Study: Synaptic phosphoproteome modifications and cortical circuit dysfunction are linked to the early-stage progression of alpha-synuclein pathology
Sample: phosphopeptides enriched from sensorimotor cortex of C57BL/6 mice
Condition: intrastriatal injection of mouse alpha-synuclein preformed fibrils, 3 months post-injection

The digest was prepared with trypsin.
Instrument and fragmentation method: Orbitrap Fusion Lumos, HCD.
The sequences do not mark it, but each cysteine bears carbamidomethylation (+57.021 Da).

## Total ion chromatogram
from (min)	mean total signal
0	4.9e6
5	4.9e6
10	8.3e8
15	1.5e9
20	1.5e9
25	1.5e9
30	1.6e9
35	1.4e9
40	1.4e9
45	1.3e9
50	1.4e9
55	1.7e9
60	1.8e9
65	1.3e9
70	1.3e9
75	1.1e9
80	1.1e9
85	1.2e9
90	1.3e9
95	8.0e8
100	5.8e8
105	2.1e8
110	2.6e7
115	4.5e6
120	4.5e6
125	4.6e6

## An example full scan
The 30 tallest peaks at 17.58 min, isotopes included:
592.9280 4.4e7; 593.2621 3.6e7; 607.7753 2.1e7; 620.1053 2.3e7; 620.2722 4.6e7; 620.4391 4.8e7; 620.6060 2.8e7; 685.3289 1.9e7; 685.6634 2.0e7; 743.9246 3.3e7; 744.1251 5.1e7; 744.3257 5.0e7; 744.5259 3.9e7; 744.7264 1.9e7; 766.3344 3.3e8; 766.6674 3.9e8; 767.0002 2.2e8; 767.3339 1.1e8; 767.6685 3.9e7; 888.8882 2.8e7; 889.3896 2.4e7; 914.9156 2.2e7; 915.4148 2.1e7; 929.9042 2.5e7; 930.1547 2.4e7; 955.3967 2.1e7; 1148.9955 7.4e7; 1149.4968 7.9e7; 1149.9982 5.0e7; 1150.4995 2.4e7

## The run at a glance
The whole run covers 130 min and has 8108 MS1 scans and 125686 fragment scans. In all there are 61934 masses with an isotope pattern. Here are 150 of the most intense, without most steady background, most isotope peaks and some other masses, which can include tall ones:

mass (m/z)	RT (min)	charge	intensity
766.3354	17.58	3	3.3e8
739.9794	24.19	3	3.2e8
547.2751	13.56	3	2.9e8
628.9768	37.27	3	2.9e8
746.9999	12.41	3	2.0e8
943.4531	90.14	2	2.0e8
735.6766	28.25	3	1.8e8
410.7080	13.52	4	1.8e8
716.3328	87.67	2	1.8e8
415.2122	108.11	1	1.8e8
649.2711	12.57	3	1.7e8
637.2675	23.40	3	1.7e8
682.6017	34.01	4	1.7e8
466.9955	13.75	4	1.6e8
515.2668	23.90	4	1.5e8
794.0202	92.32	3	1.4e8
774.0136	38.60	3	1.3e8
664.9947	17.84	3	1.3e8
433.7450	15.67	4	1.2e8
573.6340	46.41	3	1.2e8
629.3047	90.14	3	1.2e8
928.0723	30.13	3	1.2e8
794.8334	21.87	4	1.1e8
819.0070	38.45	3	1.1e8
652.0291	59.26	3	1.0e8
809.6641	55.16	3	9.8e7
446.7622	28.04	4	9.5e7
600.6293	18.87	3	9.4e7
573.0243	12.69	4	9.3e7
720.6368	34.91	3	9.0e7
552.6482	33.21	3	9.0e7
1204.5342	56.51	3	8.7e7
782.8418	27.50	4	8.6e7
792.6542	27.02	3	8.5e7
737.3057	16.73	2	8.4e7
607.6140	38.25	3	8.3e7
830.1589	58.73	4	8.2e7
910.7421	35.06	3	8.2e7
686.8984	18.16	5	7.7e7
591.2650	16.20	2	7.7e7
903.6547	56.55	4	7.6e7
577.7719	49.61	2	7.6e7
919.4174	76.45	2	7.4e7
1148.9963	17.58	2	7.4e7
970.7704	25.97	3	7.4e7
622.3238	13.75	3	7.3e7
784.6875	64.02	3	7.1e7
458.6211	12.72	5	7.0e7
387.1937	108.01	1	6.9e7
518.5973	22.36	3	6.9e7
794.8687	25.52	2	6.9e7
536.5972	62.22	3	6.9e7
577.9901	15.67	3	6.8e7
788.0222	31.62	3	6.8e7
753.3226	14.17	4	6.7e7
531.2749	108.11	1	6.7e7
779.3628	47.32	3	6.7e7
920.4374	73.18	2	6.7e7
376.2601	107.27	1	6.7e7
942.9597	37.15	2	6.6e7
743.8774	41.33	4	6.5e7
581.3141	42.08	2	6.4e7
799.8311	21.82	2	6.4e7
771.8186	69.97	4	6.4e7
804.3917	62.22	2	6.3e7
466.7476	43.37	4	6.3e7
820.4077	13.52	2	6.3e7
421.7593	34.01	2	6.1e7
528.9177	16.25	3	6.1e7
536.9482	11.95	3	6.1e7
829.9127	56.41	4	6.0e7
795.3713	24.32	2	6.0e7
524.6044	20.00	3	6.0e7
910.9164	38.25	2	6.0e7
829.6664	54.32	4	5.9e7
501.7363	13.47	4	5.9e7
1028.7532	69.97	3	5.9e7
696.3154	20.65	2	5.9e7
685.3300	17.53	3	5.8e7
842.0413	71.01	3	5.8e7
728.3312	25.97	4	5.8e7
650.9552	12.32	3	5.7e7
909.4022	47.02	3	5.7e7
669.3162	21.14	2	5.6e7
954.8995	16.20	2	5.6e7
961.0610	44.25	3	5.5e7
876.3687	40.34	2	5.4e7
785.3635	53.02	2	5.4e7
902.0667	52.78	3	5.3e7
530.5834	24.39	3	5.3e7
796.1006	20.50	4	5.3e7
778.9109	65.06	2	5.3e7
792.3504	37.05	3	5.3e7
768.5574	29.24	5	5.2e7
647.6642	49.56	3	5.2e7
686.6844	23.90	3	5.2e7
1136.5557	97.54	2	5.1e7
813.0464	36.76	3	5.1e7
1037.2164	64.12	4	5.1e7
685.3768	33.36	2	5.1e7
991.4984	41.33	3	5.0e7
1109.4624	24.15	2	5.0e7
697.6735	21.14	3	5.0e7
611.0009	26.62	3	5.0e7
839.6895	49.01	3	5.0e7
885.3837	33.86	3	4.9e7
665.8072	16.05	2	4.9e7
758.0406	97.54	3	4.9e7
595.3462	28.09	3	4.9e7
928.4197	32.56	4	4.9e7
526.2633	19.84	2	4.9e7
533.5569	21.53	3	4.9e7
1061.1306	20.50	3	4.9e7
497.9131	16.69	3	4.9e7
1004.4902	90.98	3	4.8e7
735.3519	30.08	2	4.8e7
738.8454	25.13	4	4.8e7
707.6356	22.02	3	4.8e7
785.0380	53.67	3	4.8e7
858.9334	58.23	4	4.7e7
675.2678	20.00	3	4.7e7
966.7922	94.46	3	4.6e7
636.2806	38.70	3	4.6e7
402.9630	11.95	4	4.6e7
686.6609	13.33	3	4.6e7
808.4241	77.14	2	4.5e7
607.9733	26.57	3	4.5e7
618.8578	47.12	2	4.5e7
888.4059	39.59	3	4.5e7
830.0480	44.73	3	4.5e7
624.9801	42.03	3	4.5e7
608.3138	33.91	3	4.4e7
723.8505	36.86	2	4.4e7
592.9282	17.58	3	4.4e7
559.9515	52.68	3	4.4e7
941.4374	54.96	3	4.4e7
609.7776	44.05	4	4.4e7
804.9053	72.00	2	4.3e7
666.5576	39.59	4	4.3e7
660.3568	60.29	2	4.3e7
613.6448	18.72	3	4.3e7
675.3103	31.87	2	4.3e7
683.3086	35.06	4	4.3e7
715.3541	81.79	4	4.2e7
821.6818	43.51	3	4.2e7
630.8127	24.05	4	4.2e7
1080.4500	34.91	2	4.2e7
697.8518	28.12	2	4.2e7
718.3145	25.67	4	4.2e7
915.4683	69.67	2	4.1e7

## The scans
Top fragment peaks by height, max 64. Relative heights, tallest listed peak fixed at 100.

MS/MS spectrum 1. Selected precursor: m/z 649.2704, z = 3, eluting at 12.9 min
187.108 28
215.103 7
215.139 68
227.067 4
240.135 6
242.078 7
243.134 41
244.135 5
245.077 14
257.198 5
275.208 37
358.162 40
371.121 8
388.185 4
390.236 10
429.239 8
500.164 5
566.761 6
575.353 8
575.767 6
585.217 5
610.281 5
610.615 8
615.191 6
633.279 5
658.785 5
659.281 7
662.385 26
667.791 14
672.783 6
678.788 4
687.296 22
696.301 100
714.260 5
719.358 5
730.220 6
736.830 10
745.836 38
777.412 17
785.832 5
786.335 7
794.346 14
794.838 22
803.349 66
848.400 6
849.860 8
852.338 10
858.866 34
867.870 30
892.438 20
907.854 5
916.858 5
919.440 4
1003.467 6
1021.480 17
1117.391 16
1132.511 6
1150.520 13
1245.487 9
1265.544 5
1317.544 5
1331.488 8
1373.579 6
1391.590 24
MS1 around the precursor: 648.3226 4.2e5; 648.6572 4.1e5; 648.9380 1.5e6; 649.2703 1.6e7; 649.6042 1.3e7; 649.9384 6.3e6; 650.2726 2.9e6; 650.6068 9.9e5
Match: IEDVGS[Phospho]DEEDDSGKDKK
Conf.: 0.99
Alternatives: n/a
From: Heat shock protein HSP 90-beta (Hsp90ab1, P11499)
Explained peaks:
| m/z | ion |
|---|---|
| 187.108 | y3-NH3++ |
| 215.103 | int. DV |
| 215.139 | a2 |
| 227.067 | int. ED-H2O |
| 243.134 | b2 |
| 245.077 | int. ED |
| 257.198 | y2-H2O |
| 275.208 | y2 |
| 358.162 | b3 |
| 388.185 | int. DSGK |
| 390.236 | y3 |
| 566.761 | y10-H2O++ |
| 575.353 | y5 |
| 575.767 | y10++ |
| 633.279 | y11++ |
| 662.385 | y6 |
| 667.791 | y12-H3PO4++ |
| 696.301 | y13-H3PO4++ |
| 745.836 | y14-H3PO4++ |
| 777.412 | y7 |
| 803.349 | y15-H3PO4++ |
| 852.338 | y15++ |
| 867.870 | y16-H3PO4++ |
| 892.438 | y8 |
| 907.854 | y16-H2O++ |
| 916.858 | y16++ |
| 1003.467 | y9-H2O |
| 1021.480 | y9 |
| 1132.511 | y10-H2O |
| 1150.520 | y10 |
| 1265.544 | y11 |
| 1391.590 | y13-H3PO4 |

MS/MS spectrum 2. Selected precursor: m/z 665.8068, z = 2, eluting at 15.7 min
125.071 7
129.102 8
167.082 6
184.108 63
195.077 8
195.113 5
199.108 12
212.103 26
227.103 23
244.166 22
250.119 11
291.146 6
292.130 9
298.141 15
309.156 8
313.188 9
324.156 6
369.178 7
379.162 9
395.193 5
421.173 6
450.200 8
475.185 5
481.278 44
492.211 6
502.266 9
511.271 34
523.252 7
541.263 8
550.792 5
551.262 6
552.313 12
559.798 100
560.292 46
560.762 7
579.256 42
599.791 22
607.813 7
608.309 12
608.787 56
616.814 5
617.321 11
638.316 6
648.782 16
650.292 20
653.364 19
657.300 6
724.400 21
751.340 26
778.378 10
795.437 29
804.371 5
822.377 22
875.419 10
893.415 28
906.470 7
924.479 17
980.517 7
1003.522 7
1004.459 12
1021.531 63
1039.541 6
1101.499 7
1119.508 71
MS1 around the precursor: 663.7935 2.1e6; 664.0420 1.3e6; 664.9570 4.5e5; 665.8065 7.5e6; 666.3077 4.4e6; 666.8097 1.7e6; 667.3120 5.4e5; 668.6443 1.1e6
Match: NPPEAATAPAS[Phospho]PK
Conf.: 0.99
Alternatives: n/a
From: Neural cell adhesion molecule 1 (Ncam1, P13595)
Explained peaks:
| m/z | ion |
|---|---|
| 129.102 | y1-H2O |
| 184.108 | a2 |
| 195.077 | b2-NH3 |
| 195.113 | int. PP |
| 199.108 | int. PE-CO |
| 212.103 | b2 |
| 227.103 | int. PE |
| 244.166 | y2 |
| 291.146 | b3-H2O |
| 292.130 | b3-NH3 |
| 298.141 | int. PEA |
| 309.156 | b3 |
| 313.188 | y3-H3PO4 |
| 324.156 | int. PPE |
| 369.178 | int. PEAA |
| 395.193 | int. PPEA |
| 421.173 | b4-NH3 |
| 481.278 | y5-H3PO4 |
| 492.211 | b5-NH3 |
| 511.271 | y11-H3PO4++ |
| 541.263 | int. PEAATA |
| 552.313 | y6-H3PO4 |
| 559.798 | y12-H3PO4++ |
| 579.256 | y5 |
| 608.787 | y12++ |
| 616.814 | p-H3PO4++ |
| 650.292 | y6 |
| 653.364 | y7-H3PO4 |
| 657.300 | p-NH3++ |
| 724.400 | y8-H3PO4 |
| 751.340 | y7 |
| 795.437 | y9-H3PO4 |
| 804.371 | y8-H2O |
| 822.377 | y8 |
| 893.415 | y9 |
| 924.479 | y10-H3PO4 |
| 1021.531 | y11-H3PO4 |
| 1101.499 | y11-H2O |
| 1119.508 | y11 |

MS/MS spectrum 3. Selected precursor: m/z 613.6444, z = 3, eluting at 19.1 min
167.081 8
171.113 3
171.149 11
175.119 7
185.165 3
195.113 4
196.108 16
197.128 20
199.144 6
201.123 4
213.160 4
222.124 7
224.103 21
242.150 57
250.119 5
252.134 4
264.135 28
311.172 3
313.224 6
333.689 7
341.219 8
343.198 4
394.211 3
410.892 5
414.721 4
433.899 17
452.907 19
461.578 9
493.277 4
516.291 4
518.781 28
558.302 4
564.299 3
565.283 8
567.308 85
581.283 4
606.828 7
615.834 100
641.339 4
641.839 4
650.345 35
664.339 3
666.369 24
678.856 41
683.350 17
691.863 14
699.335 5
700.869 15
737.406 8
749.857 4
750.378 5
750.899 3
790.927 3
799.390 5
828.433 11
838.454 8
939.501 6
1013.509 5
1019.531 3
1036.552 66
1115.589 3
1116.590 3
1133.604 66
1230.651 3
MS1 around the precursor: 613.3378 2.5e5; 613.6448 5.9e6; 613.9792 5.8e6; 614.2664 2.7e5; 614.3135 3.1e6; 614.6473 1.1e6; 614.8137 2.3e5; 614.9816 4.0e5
Match: AAVVTS[Phospho]PPPTTAPHKER
Conf.: 0.99
Alternatives: n/a
From: Alpha-adducin (Add1, Q9QYC0)
Explained peaks:
| m/z | ion |
|---|---|
| 171.113 | int. AV |
| 171.149 | int. VV-CO |
| 175.119 | y1 |
| 195.113 | int. PP |
| 199.144 | int. VV |
| 201.123 | int. VT |
| 242.150 | b3 |
| 313.224 | a4 |
| 333.689 | y5++ |
| 341.219 | b4 |
| 518.781 | y9++ |
| 558.302 | y10-H2O++ |
| 567.308 | y10++ |
| 606.828 | y11-H2O++ |
| 615.834 | y11++ |
| 650.345 | y12-H3PO4++ |
| 666.369 | y5 |
| 699.335 | y12++ |
| 700.869 | y13-H3PO4++ |
| 737.406 | y6 |
| 749.857 | y13++ |
| 799.390 | y14++ |
| 838.454 | y7 |
| 939.501 | y8 |
| 1019.531 | y9-NH3 |
| 1036.552 | y9 |
| 1115.589 | y10-H2O |
| 1116.590 | y10-NH3 |
| 1133.604 | y10 |
| 1230.651 | y11 |

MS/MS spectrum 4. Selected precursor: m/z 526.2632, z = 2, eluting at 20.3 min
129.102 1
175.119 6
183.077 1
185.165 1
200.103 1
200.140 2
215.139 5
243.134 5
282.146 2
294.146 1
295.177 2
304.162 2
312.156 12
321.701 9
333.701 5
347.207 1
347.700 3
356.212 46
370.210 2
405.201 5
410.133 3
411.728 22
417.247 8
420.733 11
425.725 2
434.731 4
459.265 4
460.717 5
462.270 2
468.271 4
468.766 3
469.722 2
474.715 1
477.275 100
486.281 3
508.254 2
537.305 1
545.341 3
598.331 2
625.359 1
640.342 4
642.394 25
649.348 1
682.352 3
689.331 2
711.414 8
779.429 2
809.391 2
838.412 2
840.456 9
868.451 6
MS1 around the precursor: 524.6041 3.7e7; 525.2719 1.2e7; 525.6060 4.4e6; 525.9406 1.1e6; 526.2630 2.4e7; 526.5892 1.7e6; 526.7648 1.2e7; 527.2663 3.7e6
Match: IES[Phospho]PKLER
Conf.: 0.99
Alternatives: n/a
From: Heat shock protein 105 kDa (Hsph1, Q61699)
Explained peaks:
| m/z | ion |
|---|---|
| 175.119 | y1 |
| 215.139 | a2 |
| 243.134 | b2 |
| 304.162 | y2 |
| 312.156 | b3-H3PO4 |
| 321.701 | y5++ |
| 356.212 | y6-H3PO4++ |
| 405.201 | y6++ |
| 410.133 | b3 |
| 417.247 | y3 |
| 420.733 | y7-H3PO4++ |
| 460.717 | y7-H2O++ |
| 469.722 | y7++ |
| 477.275 | p-H3PO4++ |
| 537.305 | b5-H3PO4 |
| 545.341 | y4 |
| 642.394 | y5 |
| 711.414 | y6-H3PO4 |
| 779.429 | b7-H3PO4 |
| 809.391 | y6 |
| 840.456 | y7-H3PO4 |

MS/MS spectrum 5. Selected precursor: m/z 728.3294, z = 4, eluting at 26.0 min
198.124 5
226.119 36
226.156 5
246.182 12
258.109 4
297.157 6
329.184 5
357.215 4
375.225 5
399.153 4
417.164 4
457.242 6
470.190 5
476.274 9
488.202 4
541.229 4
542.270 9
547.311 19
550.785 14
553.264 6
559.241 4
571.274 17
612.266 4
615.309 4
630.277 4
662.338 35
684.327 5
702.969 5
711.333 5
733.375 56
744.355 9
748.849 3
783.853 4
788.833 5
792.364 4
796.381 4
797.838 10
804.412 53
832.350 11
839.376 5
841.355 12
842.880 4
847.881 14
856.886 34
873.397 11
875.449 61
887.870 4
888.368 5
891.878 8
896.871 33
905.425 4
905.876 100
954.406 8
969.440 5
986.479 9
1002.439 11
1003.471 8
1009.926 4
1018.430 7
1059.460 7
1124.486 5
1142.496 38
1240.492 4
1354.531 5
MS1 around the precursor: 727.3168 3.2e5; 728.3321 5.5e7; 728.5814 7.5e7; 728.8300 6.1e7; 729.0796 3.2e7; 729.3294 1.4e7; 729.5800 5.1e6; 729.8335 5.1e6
Match: KAEGAGTEEEGT[Phospho]PKESEPQAAADATEVK
Conf.: 0.99
Alternatives: n/a
From: Brain acid soluble protein 1 (Basp1, Q91XV3)
Explained peaks:
| m/z | ion |
|---|---|
| 198.124 | int. PQ-CO |
| 226.119 | int. PQ |
| 226.156 | int. PK |
| 246.182 | y2 |
| 258.109 | int. AEG |
| 297.157 | int. PQA |
| 329.184 | b3 |
| 357.215 | y3-H2O |
| 375.225 | y3 |
| 417.164 | int. GTEE |
| 457.242 | b5 |
| 476.274 | y4 |
| 542.270 | y11-NH3++ |
| 547.311 | y5 |
| 550.785 | y11++ |
| 571.274 | int. PKESE |
| 615.309 | b7 |
| 662.338 | y6 |
| 684.327 | b14-H3PO4++ |
| 702.969 | b20+++ |
| 733.375 | y7 |
| 744.355 | b8 |
| 748.849 | b15-H3PO4++ |
| 788.833 | b15-H2O++ |
| 792.364 | b16-H3PO4++ |
| 797.838 | b15++ |
| 804.412 | y8 |
| 832.350 | b16-H2O++ |
| 841.355 | b16++ |
| 856.886 | b17-H3PO4++ |
| 873.397 | b9 |
| 875.449 | y9 |
| 896.871 | b17-H2O++ |
| 905.876 | b17++ |
| 954.406 | b18++ |
| 969.440 | b19-H3PO4++ |
| 986.479 | y10-NH3 |
| 1002.439 | b10 |
| 1009.926 | b19-NH3++ |
| 1018.430 | b19++ |
| 1059.460 | b11 |
| 1142.496 | b12-H3PO4 |

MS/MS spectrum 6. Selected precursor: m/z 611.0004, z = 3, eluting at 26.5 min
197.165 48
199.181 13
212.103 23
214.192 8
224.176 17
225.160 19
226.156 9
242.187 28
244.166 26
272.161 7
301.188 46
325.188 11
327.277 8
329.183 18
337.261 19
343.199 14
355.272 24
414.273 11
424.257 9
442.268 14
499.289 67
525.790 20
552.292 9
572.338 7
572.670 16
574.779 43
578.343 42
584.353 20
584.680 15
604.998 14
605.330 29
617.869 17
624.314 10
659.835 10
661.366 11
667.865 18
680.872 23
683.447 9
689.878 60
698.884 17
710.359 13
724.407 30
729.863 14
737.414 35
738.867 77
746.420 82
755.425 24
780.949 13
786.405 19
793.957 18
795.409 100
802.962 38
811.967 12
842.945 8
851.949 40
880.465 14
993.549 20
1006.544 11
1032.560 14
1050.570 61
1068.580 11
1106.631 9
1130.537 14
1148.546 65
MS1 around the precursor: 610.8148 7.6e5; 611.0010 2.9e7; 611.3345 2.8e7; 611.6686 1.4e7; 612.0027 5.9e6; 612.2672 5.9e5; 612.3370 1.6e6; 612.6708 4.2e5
Match: KLIGTAVPQRTS[Phospho]PTGPK
Conf.: 0.85
Alternatives: KLIGTAVPQRT[Phospho]SPTGPK, probability 0.10
These differ only in where the modification sits.
From: Microtubule-associated protein RP/EB family member 3 (Mapre3, Q6PER3)
Explained peaks, assuming the first:
| m/z | ion |
|---|---|
| 214.192 | a2 |
| 224.176 | b2-H2O |
| 225.160 | b2-NH3 |
| 226.156 | y2-H2O |
| 242.187 | b2 |
| 244.166 | y2 |
| 272.161 | int. IGT |
| 301.188 | y3 |
| 325.188 | int. VPQ |
| 327.277 | a3 |
| 329.183 | int. GTAV |
| 337.261 | b3-H2O |
| 343.199 | int. IGTA |
| 355.272 | b3 |
| 499.289 | y5 |
| 525.790 | y10-H3PO4++ |
| 574.779 | y10++ |
| 578.343 | p-H3PO4+++ |
| 604.998 | p-H2O+++ |
| 605.330 | p-NH3+++ |
| 617.869 | b12-H3PO4++ |
| 624.314 | y11++ |
| 659.835 | y12++ |
| 661.366 | y13-H3PO4++ |
| 683.447 | b7 |
| 689.878 | y14-H3PO4++ |
| 710.359 | y13++ |
| 729.863 | y14-H2O++ |
| 738.867 | y14++ |
| 746.420 | y15-H3PO4++ |
| 786.405 | y15-H2O++ |
| 793.957 | b16-H3PO4++ |
| 795.409 | y15++ |
| 802.962 | y16-H3PO4++ |
| 842.945 | b16++ |
| 851.949 | y16++ |
| 1050.570 | y10-H3PO4 |
| 1130.537 | y10-H2O |
| 1148.546 | y10 |

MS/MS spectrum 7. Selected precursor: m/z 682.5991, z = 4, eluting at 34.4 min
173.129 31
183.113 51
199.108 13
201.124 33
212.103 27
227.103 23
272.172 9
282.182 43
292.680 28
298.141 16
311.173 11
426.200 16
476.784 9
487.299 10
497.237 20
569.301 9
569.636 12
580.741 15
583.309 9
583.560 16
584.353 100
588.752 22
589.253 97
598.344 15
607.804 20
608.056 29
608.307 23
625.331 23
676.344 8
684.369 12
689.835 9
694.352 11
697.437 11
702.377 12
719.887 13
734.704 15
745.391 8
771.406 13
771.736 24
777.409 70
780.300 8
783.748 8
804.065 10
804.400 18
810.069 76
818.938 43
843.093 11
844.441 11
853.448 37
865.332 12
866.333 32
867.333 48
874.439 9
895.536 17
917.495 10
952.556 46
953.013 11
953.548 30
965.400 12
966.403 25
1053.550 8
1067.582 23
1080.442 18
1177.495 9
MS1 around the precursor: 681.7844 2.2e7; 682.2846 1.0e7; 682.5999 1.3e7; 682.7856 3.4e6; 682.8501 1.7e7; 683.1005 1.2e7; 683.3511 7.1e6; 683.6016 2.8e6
Match: VTVPEAQAKS[Phospho]PTAGDKDGPTLPSKPR
Conf.: 0.98
Alternatives: n/a
From: Sodium/potassium/calcium exchanger 2 (Slc24a2, Q8BUN9)
Explained peaks:
| m/z | ion |
|---|---|
| 173.129 | a2 |
| 183.113 | b2-H2O |
| 199.108 | int. PT |
| 201.124 | b2 |
| 227.103 | int. PE |
| 272.172 | y2 |
| 282.182 | b3-H2O |
| 292.680 | y5++ |
| 298.141 | int. PEA |
| 426.200 | int. PEAQ |
| 476.784 | y9++ |
| 487.299 | y4 |
| 497.237 | int. PEAQA |
| 584.353 | y5 |
| 598.344 | y11++ |
| 607.804 | y23++++ |
| 608.056 | y23++++ iso1 |
| 608.307 | y23++++ iso2 |
| 625.331 | int. PEAQAK |
| 684.369 | y13++ |
| 697.437 | y6 |
| 719.887 | y14++ |
| 734.704 | y21+++ |
| 810.069 | y23+++ |
| 818.938 | y16++ |
| 843.093 | y24+++ |
| 853.448 | y17-H3PO4++ |
| 895.536 | y8 |
| 917.495 | y18-H3PO4++ |
| 952.556 | y9 |
| 953.013 | y19-H3PO4++ |
| 1067.582 | y10 |

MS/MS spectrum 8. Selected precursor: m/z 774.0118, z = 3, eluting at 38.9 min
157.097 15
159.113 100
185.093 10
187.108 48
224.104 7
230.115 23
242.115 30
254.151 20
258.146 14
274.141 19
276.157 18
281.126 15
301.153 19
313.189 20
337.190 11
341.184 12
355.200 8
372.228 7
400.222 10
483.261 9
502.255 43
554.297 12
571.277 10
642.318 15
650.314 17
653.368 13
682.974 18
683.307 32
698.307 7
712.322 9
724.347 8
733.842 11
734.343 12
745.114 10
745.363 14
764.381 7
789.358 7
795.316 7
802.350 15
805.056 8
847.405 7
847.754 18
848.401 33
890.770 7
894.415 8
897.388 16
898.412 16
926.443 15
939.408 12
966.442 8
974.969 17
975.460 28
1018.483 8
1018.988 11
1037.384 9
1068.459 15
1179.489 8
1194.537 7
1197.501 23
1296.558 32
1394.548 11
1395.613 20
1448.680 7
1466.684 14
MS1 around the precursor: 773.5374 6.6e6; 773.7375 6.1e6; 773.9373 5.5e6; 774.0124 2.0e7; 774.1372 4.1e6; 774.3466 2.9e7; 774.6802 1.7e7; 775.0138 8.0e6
Match: SVSPGVTQAVVEEHCAS[Phospho]PEEK
Conf.: 0.99
Alternatives: n/a
From: Microtubule-associated protein 1B (Map1b, P14873)
Explained peaks:
| m/z | ion |
|---|---|
| 157.097 | int. GV |
| 159.113 | a2 |
| 185.093 | int. SP |
| 187.108 | b2 |
| 224.104 | int. SPG-H2O |
| 230.115 | int. TQ |
| 242.115 | int. SPG |
| 254.151 | int. PGV |
| 258.146 | y2-H2O |
| 274.141 | b3 |
| 276.157 | y2 |
| 301.153 | int. TQA |
| 341.184 | int. VSPG |
| 355.200 | int. PGVT |
| 400.222 | int. VTQA |
| 483.261 | int. PGVTQ |
| 502.255 | y4 |
| 554.297 | int. PGVTQA |
| 571.277 | y5-H3PO4 |
| 642.318 | y6-H3PO4 |
| 682.974 | y18+++ |
| 683.307 | y18+++ iso1 |
| 733.842 | y13-H3PO4++ |
| 734.343 | y13-H3PO4++ iso1 |
| 802.350 | y7-H3PO4 |
| 848.401 | y15-H3PO4++ |
| 897.388 | y15++ |
| 926.443 | y17-H3PO4++ |
| 939.408 | y8-H3PO4 |
| 974.969 | y18-H3PO4++ |
| 1018.483 | y19-H3PO4++ |
| 1018.988 | y19-H3PO4++ iso1 |
| 1037.384 | y8 |
| 1068.459 | y9-H3PO4 |
| 1197.501 | y10-H3PO4 |
| 1296.558 | y11-H3PO4 |
| 1394.548 | y11 |
| 1395.613 | y12-H3PO4 |
| 1466.684 | y13-H3PO4 |

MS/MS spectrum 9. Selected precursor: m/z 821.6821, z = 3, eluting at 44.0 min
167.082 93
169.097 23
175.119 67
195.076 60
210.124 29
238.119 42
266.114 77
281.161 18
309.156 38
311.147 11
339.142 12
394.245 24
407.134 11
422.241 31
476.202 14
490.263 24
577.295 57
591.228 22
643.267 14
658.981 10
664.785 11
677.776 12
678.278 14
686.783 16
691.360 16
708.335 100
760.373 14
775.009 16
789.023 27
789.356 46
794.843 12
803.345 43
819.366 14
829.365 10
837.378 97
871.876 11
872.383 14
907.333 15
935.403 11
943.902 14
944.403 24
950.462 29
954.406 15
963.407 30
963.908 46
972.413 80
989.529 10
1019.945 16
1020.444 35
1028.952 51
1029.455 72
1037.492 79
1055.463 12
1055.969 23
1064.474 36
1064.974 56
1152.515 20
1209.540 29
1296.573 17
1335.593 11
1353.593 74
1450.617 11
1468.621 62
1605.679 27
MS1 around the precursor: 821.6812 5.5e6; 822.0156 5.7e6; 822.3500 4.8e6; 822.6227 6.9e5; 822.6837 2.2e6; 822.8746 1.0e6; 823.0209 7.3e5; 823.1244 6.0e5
Match: AS[Phospho]PALGSGHHDGSGDSLEMSSLDR
Conf.: 0.99
Alternatives: n/a
From: Mitochondrial import receptor subunit TOM70 (Tomm70, Q9CZW5)
Explained peaks:
| m/z | ion |
|---|---|
| 169.097 | int. PA |
| 175.119 | y1 |
| 238.119 | b3-H3PO4 |
| 309.156 | b4-H3PO4 |
| 339.142 | int. GSGH |
| 407.134 | b4 |
| 422.241 | b5-H3PO4 |
| 490.263 | y4 |
| 577.295 | y5 |
| 664.785 | b15-H3PO4++ |
| 708.335 | y6 |
| 760.373 | b9-H3PO4 |
| 789.023 | p-H3PO4+++ |
| 789.356 | p-H3PO4+++ iso1 |
| 803.345 | y15++ |
| 819.366 | y7-H2O |
| 829.365 | b18-H3PO4++ |
| 837.378 | y7 |
| 871.876 | y16++ |
| 872.383 | y16++ iso1 |
| 943.902 | y18++ |
| 944.403 | y18++ iso1 |
| 950.462 | y8 |
| 963.407 | y19-H2O++ |
| 963.908 | y19-H2O++ iso1 |
| 972.413 | y19++ |
| 1019.945 | y20-H2O++ |
| 1020.444 | y20-NH3++ |
| 1028.952 | y20++ |
| 1029.455 | y20++ iso1 |
| 1037.492 | y9 |
| 1055.463 | y21-H2O++ |
| 1055.969 | y21-H2O++ iso1 |
| 1064.474 | y21++ |
| 1064.974 | y21++ iso1 |
| 1152.515 | y10 |
| 1209.540 | y11 |
| 1296.573 | y12 |
| 1335.593 | y13-H2O |
| 1353.593 | y13 |
| 1450.617 | y14-H2O |
| 1468.621 | y14 |
| 1605.679 | y15 |

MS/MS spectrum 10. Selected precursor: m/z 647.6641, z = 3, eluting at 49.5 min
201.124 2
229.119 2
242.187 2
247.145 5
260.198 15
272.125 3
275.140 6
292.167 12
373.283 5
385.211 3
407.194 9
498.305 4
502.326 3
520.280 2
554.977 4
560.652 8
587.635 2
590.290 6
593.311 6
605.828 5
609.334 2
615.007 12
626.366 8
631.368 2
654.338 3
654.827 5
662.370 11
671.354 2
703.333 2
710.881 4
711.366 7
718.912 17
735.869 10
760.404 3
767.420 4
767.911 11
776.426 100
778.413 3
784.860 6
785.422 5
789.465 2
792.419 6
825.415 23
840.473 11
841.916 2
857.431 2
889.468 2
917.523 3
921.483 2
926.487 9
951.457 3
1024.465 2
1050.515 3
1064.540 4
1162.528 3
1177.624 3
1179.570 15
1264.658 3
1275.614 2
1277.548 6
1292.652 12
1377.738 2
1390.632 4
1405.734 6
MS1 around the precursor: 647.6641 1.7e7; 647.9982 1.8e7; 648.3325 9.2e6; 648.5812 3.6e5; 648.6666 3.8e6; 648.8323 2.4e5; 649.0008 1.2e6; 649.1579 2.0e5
Match: YKDIIRQPS[Phospho]EEEIIK
Conf.: 0.99
Alternatives: n/a
From: Astrocytic phosphoprotein PEA-15 (Pea15, Q62048)
Explained peaks:
| m/z | ion |
|---|---|
| 201.124 | int. DI-CO |
| 229.119 | int. DI |
| 242.187 | y2-H2O |
| 260.198 | y2 |
| 275.140 | b2-NH3 |
| 292.167 | b2 |
| 373.283 | y3 |
| 407.194 | b3 |
| 498.305 | int. DIIR |
| 502.326 | y4 |
| 520.280 | b4 |
| 593.311 | y14+++ |
| 605.828 | y10-H3PO4++ |
| 615.007 | p-H3PO4+++ |
| 631.368 | y5 |
| 662.370 | y11-H3PO4++ |
| 671.354 | b11-H3PO4++ |
| 711.366 | y11++ |
| 718.912 | y12-H3PO4++ |
| 735.869 | b12-H3PO4++ |
| 760.404 | y6 |
| 776.426 | y13-H3PO4++ |
| 784.860 | b12++ |
| 789.465 | b6 |
| 792.419 | b13-H3PO4++ |
| 825.415 | y13++ |
| 840.473 | y14-H3PO4++ |
| 889.468 | y14++ |
| 917.523 | b7 |
| 926.487 | y8-H3PO4 |
| 1024.465 | y8 |

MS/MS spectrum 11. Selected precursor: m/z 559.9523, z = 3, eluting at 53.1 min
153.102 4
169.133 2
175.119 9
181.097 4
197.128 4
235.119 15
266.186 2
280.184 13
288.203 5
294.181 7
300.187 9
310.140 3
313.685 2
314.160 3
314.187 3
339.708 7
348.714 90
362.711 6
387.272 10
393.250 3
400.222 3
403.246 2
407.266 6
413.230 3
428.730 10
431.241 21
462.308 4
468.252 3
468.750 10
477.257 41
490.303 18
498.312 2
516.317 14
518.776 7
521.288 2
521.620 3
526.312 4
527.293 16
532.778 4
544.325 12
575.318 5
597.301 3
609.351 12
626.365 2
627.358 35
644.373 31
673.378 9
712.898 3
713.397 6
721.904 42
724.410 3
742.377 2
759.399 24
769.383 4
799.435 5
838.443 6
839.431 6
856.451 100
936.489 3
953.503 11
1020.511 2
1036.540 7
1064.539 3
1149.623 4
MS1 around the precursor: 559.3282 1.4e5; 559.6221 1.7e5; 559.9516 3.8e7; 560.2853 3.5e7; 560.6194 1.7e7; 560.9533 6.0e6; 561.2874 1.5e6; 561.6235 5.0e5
Match: HPPVLT[Phospho]PPDQEVIR
Conf.: 0.99
Alternatives: n/a
From: Isoform Beta-II of Protein kinase C beta type (Prkcb, P68404-2)
Explained peaks:
| m/z | ion |
|---|---|
| 169.133 | int. PV-CO |
| 175.119 | y1 |
| 197.128 | int. PV |
| 235.119 | b2 |
| 288.203 | y2 |
| 294.181 | int. PPV |
| 310.140 | int. PPD |
| 313.685 | y5-H2O++ |
| 314.160 | b3-H2O |
| 314.187 | b6-H3PO4++ |
| 362.711 | b7-H3PO4++ |
| 387.272 | y3 |
| 403.246 | a4 |
| 407.266 | int. PPVL |
| 413.230 | b4-H2O |
| 428.730 | y7++ |
| 431.241 | b4 |
| 468.252 | y8-H2O++ |
| 468.750 | b9-H3PO4++ |
| 477.257 | y8++ |
| 516.317 | y4 |
| 518.776 | y9-H3PO4++ |
| 526.312 | b5-H2O |
| 527.293 | p-H3PO4+++ |
| 532.778 | b10-H3PO4++ |
| 544.325 | b5 |
| 575.318 | y10-H3PO4++ |
| 597.301 | b11-H3PO4++ |
| 626.365 | y5-H2O |
| 627.358 | b6-H3PO4 |
| 644.373 | y5 |
| 673.378 | y12-H3PO4++ |
| 721.904 | y13-H3PO4++ |
| 724.410 | b7-H3PO4 |
| 742.377 | y6-NH3 |
| 759.399 | y6 |
| 838.443 | y7-H2O |
| 839.431 | y7-NH3 |
| 856.451 | y7 |
| 936.489 | b9-H3PO4 |
| 953.503 | y8 |
| 1036.540 | y9-H3PO4 |
| 1149.623 | y10-H3PO4 |

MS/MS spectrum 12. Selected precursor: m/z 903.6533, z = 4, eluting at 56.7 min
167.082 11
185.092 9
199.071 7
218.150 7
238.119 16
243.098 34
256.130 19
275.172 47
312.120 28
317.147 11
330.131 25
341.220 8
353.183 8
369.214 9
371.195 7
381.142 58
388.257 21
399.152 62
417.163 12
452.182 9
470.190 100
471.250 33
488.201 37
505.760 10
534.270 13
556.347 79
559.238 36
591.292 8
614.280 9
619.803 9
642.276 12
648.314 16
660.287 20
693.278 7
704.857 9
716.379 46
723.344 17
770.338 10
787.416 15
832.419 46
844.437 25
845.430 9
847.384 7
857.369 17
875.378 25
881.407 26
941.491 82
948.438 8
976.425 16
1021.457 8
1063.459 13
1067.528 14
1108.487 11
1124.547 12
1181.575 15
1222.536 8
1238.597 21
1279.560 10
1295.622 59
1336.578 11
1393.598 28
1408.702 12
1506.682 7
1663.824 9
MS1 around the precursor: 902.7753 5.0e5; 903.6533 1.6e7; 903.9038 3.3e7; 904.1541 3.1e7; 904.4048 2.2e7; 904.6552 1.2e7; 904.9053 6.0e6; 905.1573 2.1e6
Match: [Acetyl]-AESSAATQSPSVSSSSSGAEPSALGGGGGS[Phospho]PGACPALGAK
Conf.: 0.99
Alternatives: n/a
From: Reticulon-3 (Rtn3, Q9ES97)
Explained peaks:
| m/z | ion |
|---|---|
| 167.082 | int. SP-H2O |
| 185.092 | int. SP |
| 218.150 | y2 |
| 238.119 | int. PSA-H2O |
| 243.098 | b2 |
| 256.130 | int. PSA |
| 275.172 | y3 |
| 312.120 | b3-H2O |
| 317.147 | int. TQS |
| 330.131 | b3 |
| 369.214 | int. PSAL |
| 371.195 | int. SPSV |
| 388.257 | y4 |
| 399.152 | b4-H2O |
| 417.163 | b4 |
| 470.190 | b5-H2O |
| 471.250 | y10++ |
| 488.201 | b5 |
| 505.760 | y11-H3PO4++ |
| 534.270 | y12-H3PO4++ |
| 556.347 | y6 |
| 559.238 | b6 |
| 591.292 | y14-H3PO4++ |
| 619.803 | y15-H3PO4++ |
| 642.276 | b7-H2O |
| 648.314 | y16-H3PO4++ |
| 660.287 | b7 |
| 704.857 | y17-H3PO4++ |
| 716.379 | y7 |
| 770.338 | b8-H2O |
| 787.416 | y8 |
| 832.419 | y20-H3PO4++ |
| 844.437 | y9 |
| 847.384 | a9 |
| 857.369 | b9-H2O |
| 875.378 | b9 |
| 881.407 | y20++ |
| 941.491 | y10 |
| 1067.528 | y12-H3PO4 |
| 1108.487 | y11 |
| 1124.547 | y13-H3PO4 |
| 1181.575 | y14-H3PO4 |
| 1222.536 | y13 |
| 1238.597 | y15-H3PO4 |
| 1279.560 | y14 |
| 1295.622 | y16-H3PO4 |
| 1336.578 | y15 |
| 1393.598 | y16 |
| 1408.702 | y17-H3PO4 |
| 1663.824 | y20-H3PO4 |

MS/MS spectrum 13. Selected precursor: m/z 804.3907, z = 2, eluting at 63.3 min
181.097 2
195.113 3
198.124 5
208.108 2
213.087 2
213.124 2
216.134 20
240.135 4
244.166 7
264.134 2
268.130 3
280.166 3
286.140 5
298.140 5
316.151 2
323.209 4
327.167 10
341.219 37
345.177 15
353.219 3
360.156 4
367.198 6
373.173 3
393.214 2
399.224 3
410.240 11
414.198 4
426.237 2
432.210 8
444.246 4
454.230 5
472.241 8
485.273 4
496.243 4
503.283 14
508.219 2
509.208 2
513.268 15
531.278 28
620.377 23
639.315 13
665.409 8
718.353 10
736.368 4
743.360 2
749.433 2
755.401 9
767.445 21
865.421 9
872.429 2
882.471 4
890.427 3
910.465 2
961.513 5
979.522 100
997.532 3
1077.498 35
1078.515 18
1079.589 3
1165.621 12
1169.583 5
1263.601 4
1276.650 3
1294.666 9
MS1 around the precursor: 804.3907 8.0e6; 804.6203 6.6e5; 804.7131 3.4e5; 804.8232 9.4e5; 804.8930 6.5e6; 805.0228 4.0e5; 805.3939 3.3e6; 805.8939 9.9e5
Match: SKESVPDFPLS[Phospho]PPK
Conf.: 0.99
Alternatives: n/a
From: Stathmin (Stmn1, P54227)
Explained peaks:
| m/z | ion |
|---|---|
| 195.113 | int. PP |
| 198.124 | b2-H2O |
| 213.087 | int. PD |
| 216.134 | b2 |
| 244.166 | y2 |
| 298.140 | int. ESV-H2O |
| 316.151 | int. ESV |
| 323.209 | y3-H2O |
| 327.167 | b3-H2O |
| 341.219 | y3 |
| 345.177 | b3 |
| 360.156 | int. PDF |
| 410.240 | y4-H3PO4 |
| 414.198 | b4-H2O |
| 432.210 | b4 |
| 444.246 | int. KESV |
| 503.283 | a5 |
| 508.219 | y4 |
| 513.268 | b5-H2O |
| 531.278 | b5 |
| 620.377 | y6-H3PO4 |
| 718.353 | y6 |
| 743.360 | b7 |
| 755.401 | p-H3PO4++ |
| 767.445 | y7-H3PO4 |
| 865.421 | y7 |
| 882.471 | y8-H3PO4 |
| 890.427 | b8 |
| 979.522 | y9-H3PO4 |
| 1077.498 | y9 |
| 1165.621 | y11-H3PO4 |
| 1169.583 | b11-H3PO4 |
| 1263.601 | y11 |
| 1294.666 | y12-H3PO4 |

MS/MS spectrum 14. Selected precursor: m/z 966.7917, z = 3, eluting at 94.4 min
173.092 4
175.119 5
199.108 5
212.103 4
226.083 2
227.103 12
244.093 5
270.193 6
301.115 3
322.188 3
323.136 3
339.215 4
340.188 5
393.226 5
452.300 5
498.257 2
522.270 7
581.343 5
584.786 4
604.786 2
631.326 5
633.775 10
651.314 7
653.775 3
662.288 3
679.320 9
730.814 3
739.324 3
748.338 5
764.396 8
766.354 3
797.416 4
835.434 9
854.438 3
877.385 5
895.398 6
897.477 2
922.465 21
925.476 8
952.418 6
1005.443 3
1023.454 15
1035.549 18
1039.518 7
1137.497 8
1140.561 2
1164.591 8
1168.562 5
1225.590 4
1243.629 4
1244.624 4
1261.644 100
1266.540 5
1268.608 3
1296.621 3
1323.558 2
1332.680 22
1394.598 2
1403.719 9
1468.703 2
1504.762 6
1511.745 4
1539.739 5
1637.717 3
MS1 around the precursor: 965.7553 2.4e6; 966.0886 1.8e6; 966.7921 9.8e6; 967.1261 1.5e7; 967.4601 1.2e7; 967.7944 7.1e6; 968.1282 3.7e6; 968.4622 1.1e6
Match: RLS[Phospho]LESEGANEGATAAPELSALEEAFR
Conf.: 0.99
Alternatives: n/a
From: Tubulin polymerization-promoting protein (Tppp, Q7TQD2)
Explained peaks:
| m/z | ion |
|---|---|
| 173.092 | int. AT |
| 175.119 | y1 |
| 199.108 | int. PE-CO |
| 226.083 | int. NE-H2O |
| 227.103 | int. PE |
| 244.093 | int. NE |
| 270.193 | b2 |
| 301.115 | int. NEG |
| 322.188 | y2 |
| 339.215 | b3-H3PO4 |
| 340.188 | int. PEL |
| 393.226 | y3 |
| 452.300 | b4-H3PO4 |
| 498.257 | int. PELSA |
| 522.270 | y4 |
| 581.343 | b5-H3PO4 |
| 584.786 | b11-H3PO4++ |
| 631.326 | y11++ |
| 633.775 | b11++ |
| 651.314 | y5 |
| 653.775 | b12-NH3++ |
| 662.288 | b12++ |
| 679.320 | b5 |
| 739.324 | b14-H2O++ |
| 764.396 | y6 |
| 766.354 | b6 |
| 797.416 | b7-H3PO4 |
| 835.434 | y7 |
| 854.438 | b8-H3PO4 |
| 877.385 | b7-H2O |
| 895.398 | b7 |
| 922.465 | y8 |
| 925.476 | b9-H3PO4 |
| 952.418 | b8 |
| 1005.443 | b9-H2O |
| 1023.454 | b9 |
| 1035.549 | y9 |
| 1039.518 | b10-H3PO4 |
| 1137.497 | b10 |
| 1164.591 | y10 |
| 1168.562 | b11-H3PO4 |
| 1225.590 | b12-H3PO4 |
| 1243.629 | y11-H2O |
| 1244.624 | y11-NH3 |
| 1261.644 | y11 |
| 1266.540 | b11 |
| 1296.621 | b13-H3PO4 |
| 1323.558 | b12 |
| 1332.680 | y12 |
| 1394.598 | b13 |
| 1403.719 | y13 |
| 1468.703 | b15-H3PO4 |
| 1504.762 | y14 |
| 1539.739 | b16-H3PO4 |
| 1637.717 | b16 |

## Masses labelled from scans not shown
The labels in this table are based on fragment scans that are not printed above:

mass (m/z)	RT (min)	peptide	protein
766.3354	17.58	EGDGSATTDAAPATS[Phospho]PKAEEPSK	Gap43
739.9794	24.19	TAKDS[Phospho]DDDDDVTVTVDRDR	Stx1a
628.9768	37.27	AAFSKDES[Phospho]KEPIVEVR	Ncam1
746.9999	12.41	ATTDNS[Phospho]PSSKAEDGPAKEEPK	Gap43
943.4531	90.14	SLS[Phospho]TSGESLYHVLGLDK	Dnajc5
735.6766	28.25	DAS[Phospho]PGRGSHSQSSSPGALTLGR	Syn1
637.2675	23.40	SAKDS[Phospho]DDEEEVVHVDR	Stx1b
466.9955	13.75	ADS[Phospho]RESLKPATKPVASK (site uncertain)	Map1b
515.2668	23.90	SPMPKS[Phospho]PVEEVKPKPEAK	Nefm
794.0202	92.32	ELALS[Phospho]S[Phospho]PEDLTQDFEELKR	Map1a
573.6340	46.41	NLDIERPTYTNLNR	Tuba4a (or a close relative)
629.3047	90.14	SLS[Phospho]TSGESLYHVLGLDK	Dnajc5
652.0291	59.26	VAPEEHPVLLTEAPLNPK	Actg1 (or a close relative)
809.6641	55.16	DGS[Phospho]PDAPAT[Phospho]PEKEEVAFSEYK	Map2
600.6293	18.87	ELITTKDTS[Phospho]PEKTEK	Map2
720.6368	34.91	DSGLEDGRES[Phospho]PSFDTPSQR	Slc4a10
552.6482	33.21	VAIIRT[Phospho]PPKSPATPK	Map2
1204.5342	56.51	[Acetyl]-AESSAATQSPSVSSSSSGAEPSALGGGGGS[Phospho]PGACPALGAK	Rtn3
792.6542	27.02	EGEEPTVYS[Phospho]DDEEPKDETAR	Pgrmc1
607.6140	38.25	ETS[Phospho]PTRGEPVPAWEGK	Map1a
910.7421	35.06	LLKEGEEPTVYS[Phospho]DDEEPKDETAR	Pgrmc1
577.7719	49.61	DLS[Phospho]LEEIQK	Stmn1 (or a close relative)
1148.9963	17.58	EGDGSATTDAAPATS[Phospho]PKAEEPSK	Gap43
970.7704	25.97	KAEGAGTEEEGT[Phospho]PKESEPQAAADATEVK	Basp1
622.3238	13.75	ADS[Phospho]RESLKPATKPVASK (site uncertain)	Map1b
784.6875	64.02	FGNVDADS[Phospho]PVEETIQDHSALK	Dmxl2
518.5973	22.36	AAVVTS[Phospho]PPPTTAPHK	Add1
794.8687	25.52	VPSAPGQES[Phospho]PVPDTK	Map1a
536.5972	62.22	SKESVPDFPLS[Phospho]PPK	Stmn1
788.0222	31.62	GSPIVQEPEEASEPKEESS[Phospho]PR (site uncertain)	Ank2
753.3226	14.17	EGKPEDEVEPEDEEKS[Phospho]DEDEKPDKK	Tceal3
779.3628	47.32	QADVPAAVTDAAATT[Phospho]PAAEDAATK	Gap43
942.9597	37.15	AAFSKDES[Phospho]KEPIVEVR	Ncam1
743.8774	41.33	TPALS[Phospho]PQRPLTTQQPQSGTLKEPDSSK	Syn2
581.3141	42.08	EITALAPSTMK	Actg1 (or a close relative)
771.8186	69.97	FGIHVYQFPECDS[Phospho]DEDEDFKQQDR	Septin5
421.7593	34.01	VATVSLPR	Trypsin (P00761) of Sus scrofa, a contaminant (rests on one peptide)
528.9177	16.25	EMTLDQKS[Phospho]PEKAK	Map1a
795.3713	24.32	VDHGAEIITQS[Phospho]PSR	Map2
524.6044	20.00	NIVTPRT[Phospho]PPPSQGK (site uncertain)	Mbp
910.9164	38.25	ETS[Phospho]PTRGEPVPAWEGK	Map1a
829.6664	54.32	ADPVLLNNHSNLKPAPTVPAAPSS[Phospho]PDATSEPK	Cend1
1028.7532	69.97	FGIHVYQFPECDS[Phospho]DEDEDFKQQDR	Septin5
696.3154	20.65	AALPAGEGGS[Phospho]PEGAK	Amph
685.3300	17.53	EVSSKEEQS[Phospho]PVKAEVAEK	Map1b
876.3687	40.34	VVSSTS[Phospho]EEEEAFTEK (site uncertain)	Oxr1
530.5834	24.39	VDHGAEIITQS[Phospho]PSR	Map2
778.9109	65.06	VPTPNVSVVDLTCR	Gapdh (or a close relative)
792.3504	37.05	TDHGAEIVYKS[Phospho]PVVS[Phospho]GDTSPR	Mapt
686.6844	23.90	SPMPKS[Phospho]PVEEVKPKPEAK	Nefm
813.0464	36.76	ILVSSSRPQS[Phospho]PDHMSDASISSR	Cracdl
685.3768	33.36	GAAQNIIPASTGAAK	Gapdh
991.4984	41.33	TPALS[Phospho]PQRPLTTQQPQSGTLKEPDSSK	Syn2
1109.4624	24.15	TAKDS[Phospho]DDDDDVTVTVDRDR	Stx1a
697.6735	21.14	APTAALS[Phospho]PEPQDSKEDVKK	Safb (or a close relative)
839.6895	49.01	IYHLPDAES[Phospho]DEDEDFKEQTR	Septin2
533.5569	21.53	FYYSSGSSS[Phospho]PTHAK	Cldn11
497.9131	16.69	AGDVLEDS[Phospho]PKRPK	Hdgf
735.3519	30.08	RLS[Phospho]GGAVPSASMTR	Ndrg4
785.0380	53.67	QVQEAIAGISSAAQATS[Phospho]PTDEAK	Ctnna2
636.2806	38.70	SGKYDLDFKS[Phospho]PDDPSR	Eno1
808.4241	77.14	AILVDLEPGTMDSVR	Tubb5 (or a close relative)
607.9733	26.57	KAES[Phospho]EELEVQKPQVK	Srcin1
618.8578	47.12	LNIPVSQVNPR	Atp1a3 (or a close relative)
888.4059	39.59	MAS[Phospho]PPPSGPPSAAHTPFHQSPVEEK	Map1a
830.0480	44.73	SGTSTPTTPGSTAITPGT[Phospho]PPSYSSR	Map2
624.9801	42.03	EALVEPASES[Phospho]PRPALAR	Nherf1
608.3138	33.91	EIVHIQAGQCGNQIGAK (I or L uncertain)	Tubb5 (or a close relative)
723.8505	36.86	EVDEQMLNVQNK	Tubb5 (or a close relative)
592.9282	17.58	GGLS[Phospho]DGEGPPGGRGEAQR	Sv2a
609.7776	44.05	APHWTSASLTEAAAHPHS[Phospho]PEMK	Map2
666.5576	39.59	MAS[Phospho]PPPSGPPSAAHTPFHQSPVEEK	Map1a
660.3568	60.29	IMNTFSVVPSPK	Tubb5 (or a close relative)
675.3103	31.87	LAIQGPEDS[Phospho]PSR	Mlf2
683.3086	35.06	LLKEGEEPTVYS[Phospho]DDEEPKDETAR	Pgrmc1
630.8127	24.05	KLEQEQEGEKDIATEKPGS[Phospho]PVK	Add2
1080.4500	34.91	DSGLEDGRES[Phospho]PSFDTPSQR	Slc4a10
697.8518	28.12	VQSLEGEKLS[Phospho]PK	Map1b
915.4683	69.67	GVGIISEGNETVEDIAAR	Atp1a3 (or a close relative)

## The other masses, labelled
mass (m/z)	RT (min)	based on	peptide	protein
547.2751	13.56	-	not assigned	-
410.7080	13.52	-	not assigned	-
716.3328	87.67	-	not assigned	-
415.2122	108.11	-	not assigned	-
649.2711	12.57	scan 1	IEDVGS[Phospho]DEEDDSGKDKK	Hsp90ab1
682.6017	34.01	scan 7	VTVPEAQAKS[Phospho]PTAGDKDGPTLPSKPR	Slc24a2
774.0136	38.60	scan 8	SVSPGVTQAVVEEHCAS[Phospho]PEEK	Map1b
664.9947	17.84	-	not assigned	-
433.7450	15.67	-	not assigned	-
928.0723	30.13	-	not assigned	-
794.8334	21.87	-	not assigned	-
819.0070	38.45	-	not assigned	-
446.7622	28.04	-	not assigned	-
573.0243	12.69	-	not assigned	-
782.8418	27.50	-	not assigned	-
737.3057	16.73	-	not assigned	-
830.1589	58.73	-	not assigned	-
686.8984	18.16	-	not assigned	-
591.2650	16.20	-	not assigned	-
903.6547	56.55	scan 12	[Acetyl]-AESSAATQSPSVSSSSSGAEPSALGGGGGS[Phospho]PGACPALGAK	Rtn3
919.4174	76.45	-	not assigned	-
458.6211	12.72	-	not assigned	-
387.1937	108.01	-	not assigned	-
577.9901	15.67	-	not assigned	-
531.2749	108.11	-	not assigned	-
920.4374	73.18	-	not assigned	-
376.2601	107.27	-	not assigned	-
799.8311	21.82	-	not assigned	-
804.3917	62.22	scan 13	SKESVPDFPLS[Phospho]PPK	Stmn1
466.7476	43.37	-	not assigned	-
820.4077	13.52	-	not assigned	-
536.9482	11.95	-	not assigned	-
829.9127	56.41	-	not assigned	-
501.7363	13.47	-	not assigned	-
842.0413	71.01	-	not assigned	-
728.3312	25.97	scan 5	KAEGAGTEEEGT[Phospho]PKESEPQAAADATEVK	Basp1
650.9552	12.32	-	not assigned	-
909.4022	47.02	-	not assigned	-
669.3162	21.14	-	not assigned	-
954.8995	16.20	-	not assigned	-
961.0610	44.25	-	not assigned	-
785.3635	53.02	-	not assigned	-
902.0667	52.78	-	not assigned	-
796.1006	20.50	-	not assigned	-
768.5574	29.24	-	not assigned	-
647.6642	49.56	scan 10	YKDIIRQPS[Phospho]EEEIIK	Pea15
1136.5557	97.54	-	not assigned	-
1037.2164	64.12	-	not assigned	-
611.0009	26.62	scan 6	KLIGTAVPQRTS[Phospho]PTGPK (site uncertain)	Mapre3
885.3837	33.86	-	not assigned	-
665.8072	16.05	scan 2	NPPEAATAPAS[Phospho]PK	Ncam1
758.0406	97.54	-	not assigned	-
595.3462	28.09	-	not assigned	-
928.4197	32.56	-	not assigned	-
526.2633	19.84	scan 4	IES[Phospho]PKLER	Hsph1
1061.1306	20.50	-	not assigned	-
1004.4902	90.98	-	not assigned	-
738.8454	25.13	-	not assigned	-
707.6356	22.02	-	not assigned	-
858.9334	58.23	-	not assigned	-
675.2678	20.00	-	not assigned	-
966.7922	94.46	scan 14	RLS[Phospho]LESEGANEGATAAPELSALEEAFR	Tppp
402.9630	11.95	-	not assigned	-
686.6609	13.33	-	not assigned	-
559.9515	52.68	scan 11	HPPVLT[Phospho]PPDQEVIR	Prkcb
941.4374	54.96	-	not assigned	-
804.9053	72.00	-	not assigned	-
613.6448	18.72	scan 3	AAVVTS[Phospho]PPPTTAPHKER	Add1
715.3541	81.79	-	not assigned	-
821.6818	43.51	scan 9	AS[Phospho]PALGSGHHDGSGDSLEMSSLDR	Tomm70
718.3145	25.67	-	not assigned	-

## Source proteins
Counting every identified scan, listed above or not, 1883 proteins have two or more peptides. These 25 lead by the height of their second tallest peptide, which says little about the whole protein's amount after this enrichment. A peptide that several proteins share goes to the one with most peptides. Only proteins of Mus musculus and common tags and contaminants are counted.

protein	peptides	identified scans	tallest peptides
Neuromodulin (Gap43, P06837)	15	72	2.0e8 1.0e8 6.7e7
Microtubule-associated protein 2 (Map2, P20357)	58	183	9.8e7 9.4e7 9.0e7
Microtubule-associated protein 1A (Map1a, Q9QYR6)	94	278	1.4e8 8.3e7 6.9e7
Microtubule-associated protein 1B (Map1b, P14873)	76	238	1.3e8 7.3e7 5.8e7
Stathmin (Stmn1, P54227)	17	62	7.6e7 6.9e7 4.0e7
Actin, cytoplasmic 2 (Actg1, P63260)	30	171	1.0e8 6.5e7 6.4e7
Tubulin alpha-4A chain (Tuba4a, P68368)	29	204	1.2e8 6.4e7 2.9e7
Tubulin alpha-1A chain (Tuba1a, P68369) (or a close relative)	10	39	7.5e7 5.6e7 2.7e7
Glyceraldehyde-3-phosphate dehydrogenase (Gapdh, P16858)	24	152	5.3e7 5.1e7 4.4e7
Neural cell adhesion molecule 1 (Ncam1, P13595)	31	79	2.9e8 4.9e7 1.3e7
Tubulin beta-5 chain (Tubb5, P99024)	34	180	6.6e7 4.5e7 4.4e7
Alpha-adducin (Add1, Q9QYC0)	29	96	6.9e7 4.3e7 7.1e6
Membrane-associated progesterone receptor component 1 (Pgrmc1, O55022)	7	19	8.5e7 4.3e7 4.6e6
Sodium/potassium-transporting ATPase subunit alpha-3 (Atp1a3, Q6PIC6)	58	226	4.5e7 4.1e7 4.0e7
Astrocytic phosphoprotein PEA-15 (Pea15, Q62048)	5	16	5.2e7 4.1e7 2.3e7
Beta-adducin (Add2, Q9QYB8)	26	57	4.2e7 3.9e7 9.5e6
Transcription elongation factor A protein-like 3 (Tceal3, Q8R0A5)	10	33	6.7e7 3.9e7 1.8e7
Tubulin polymerization-promoting protein (Tppp, Q7TQD2)	8	28	4.6e7 3.9e7 4.1e6
AP-3 complex subunit delta-1 (Ap3d1, O54774)	8	28	4.0e7 3.5e7 2.8e7
Isoform Beta-II of Protein kinase C beta type (Prkcb, P68404-2)	6	21	4.4e7 3.4e7 2.8e6
Synapsin-1 (Syn1, O88935)	26	106	1.8e8 3.2e7 2.9e7
Elongation factor 1-delta (Eef1d, P57776)	5	10	3.7e7 3.2e7 7.4e5
Microtubule-associated protein tau (Mapt, P10637)	27	114	5.3e7 3.1e7 1.4e7
Brain acid soluble protein 1 (Basp1, Q91XV3)	20	110	7.4e7 3.1e7 2.2e7
Dihydropyrimidinase-related protein 2 (Dpysl2, O08553)	34	133	2.5e8 3.0e7 2.7e7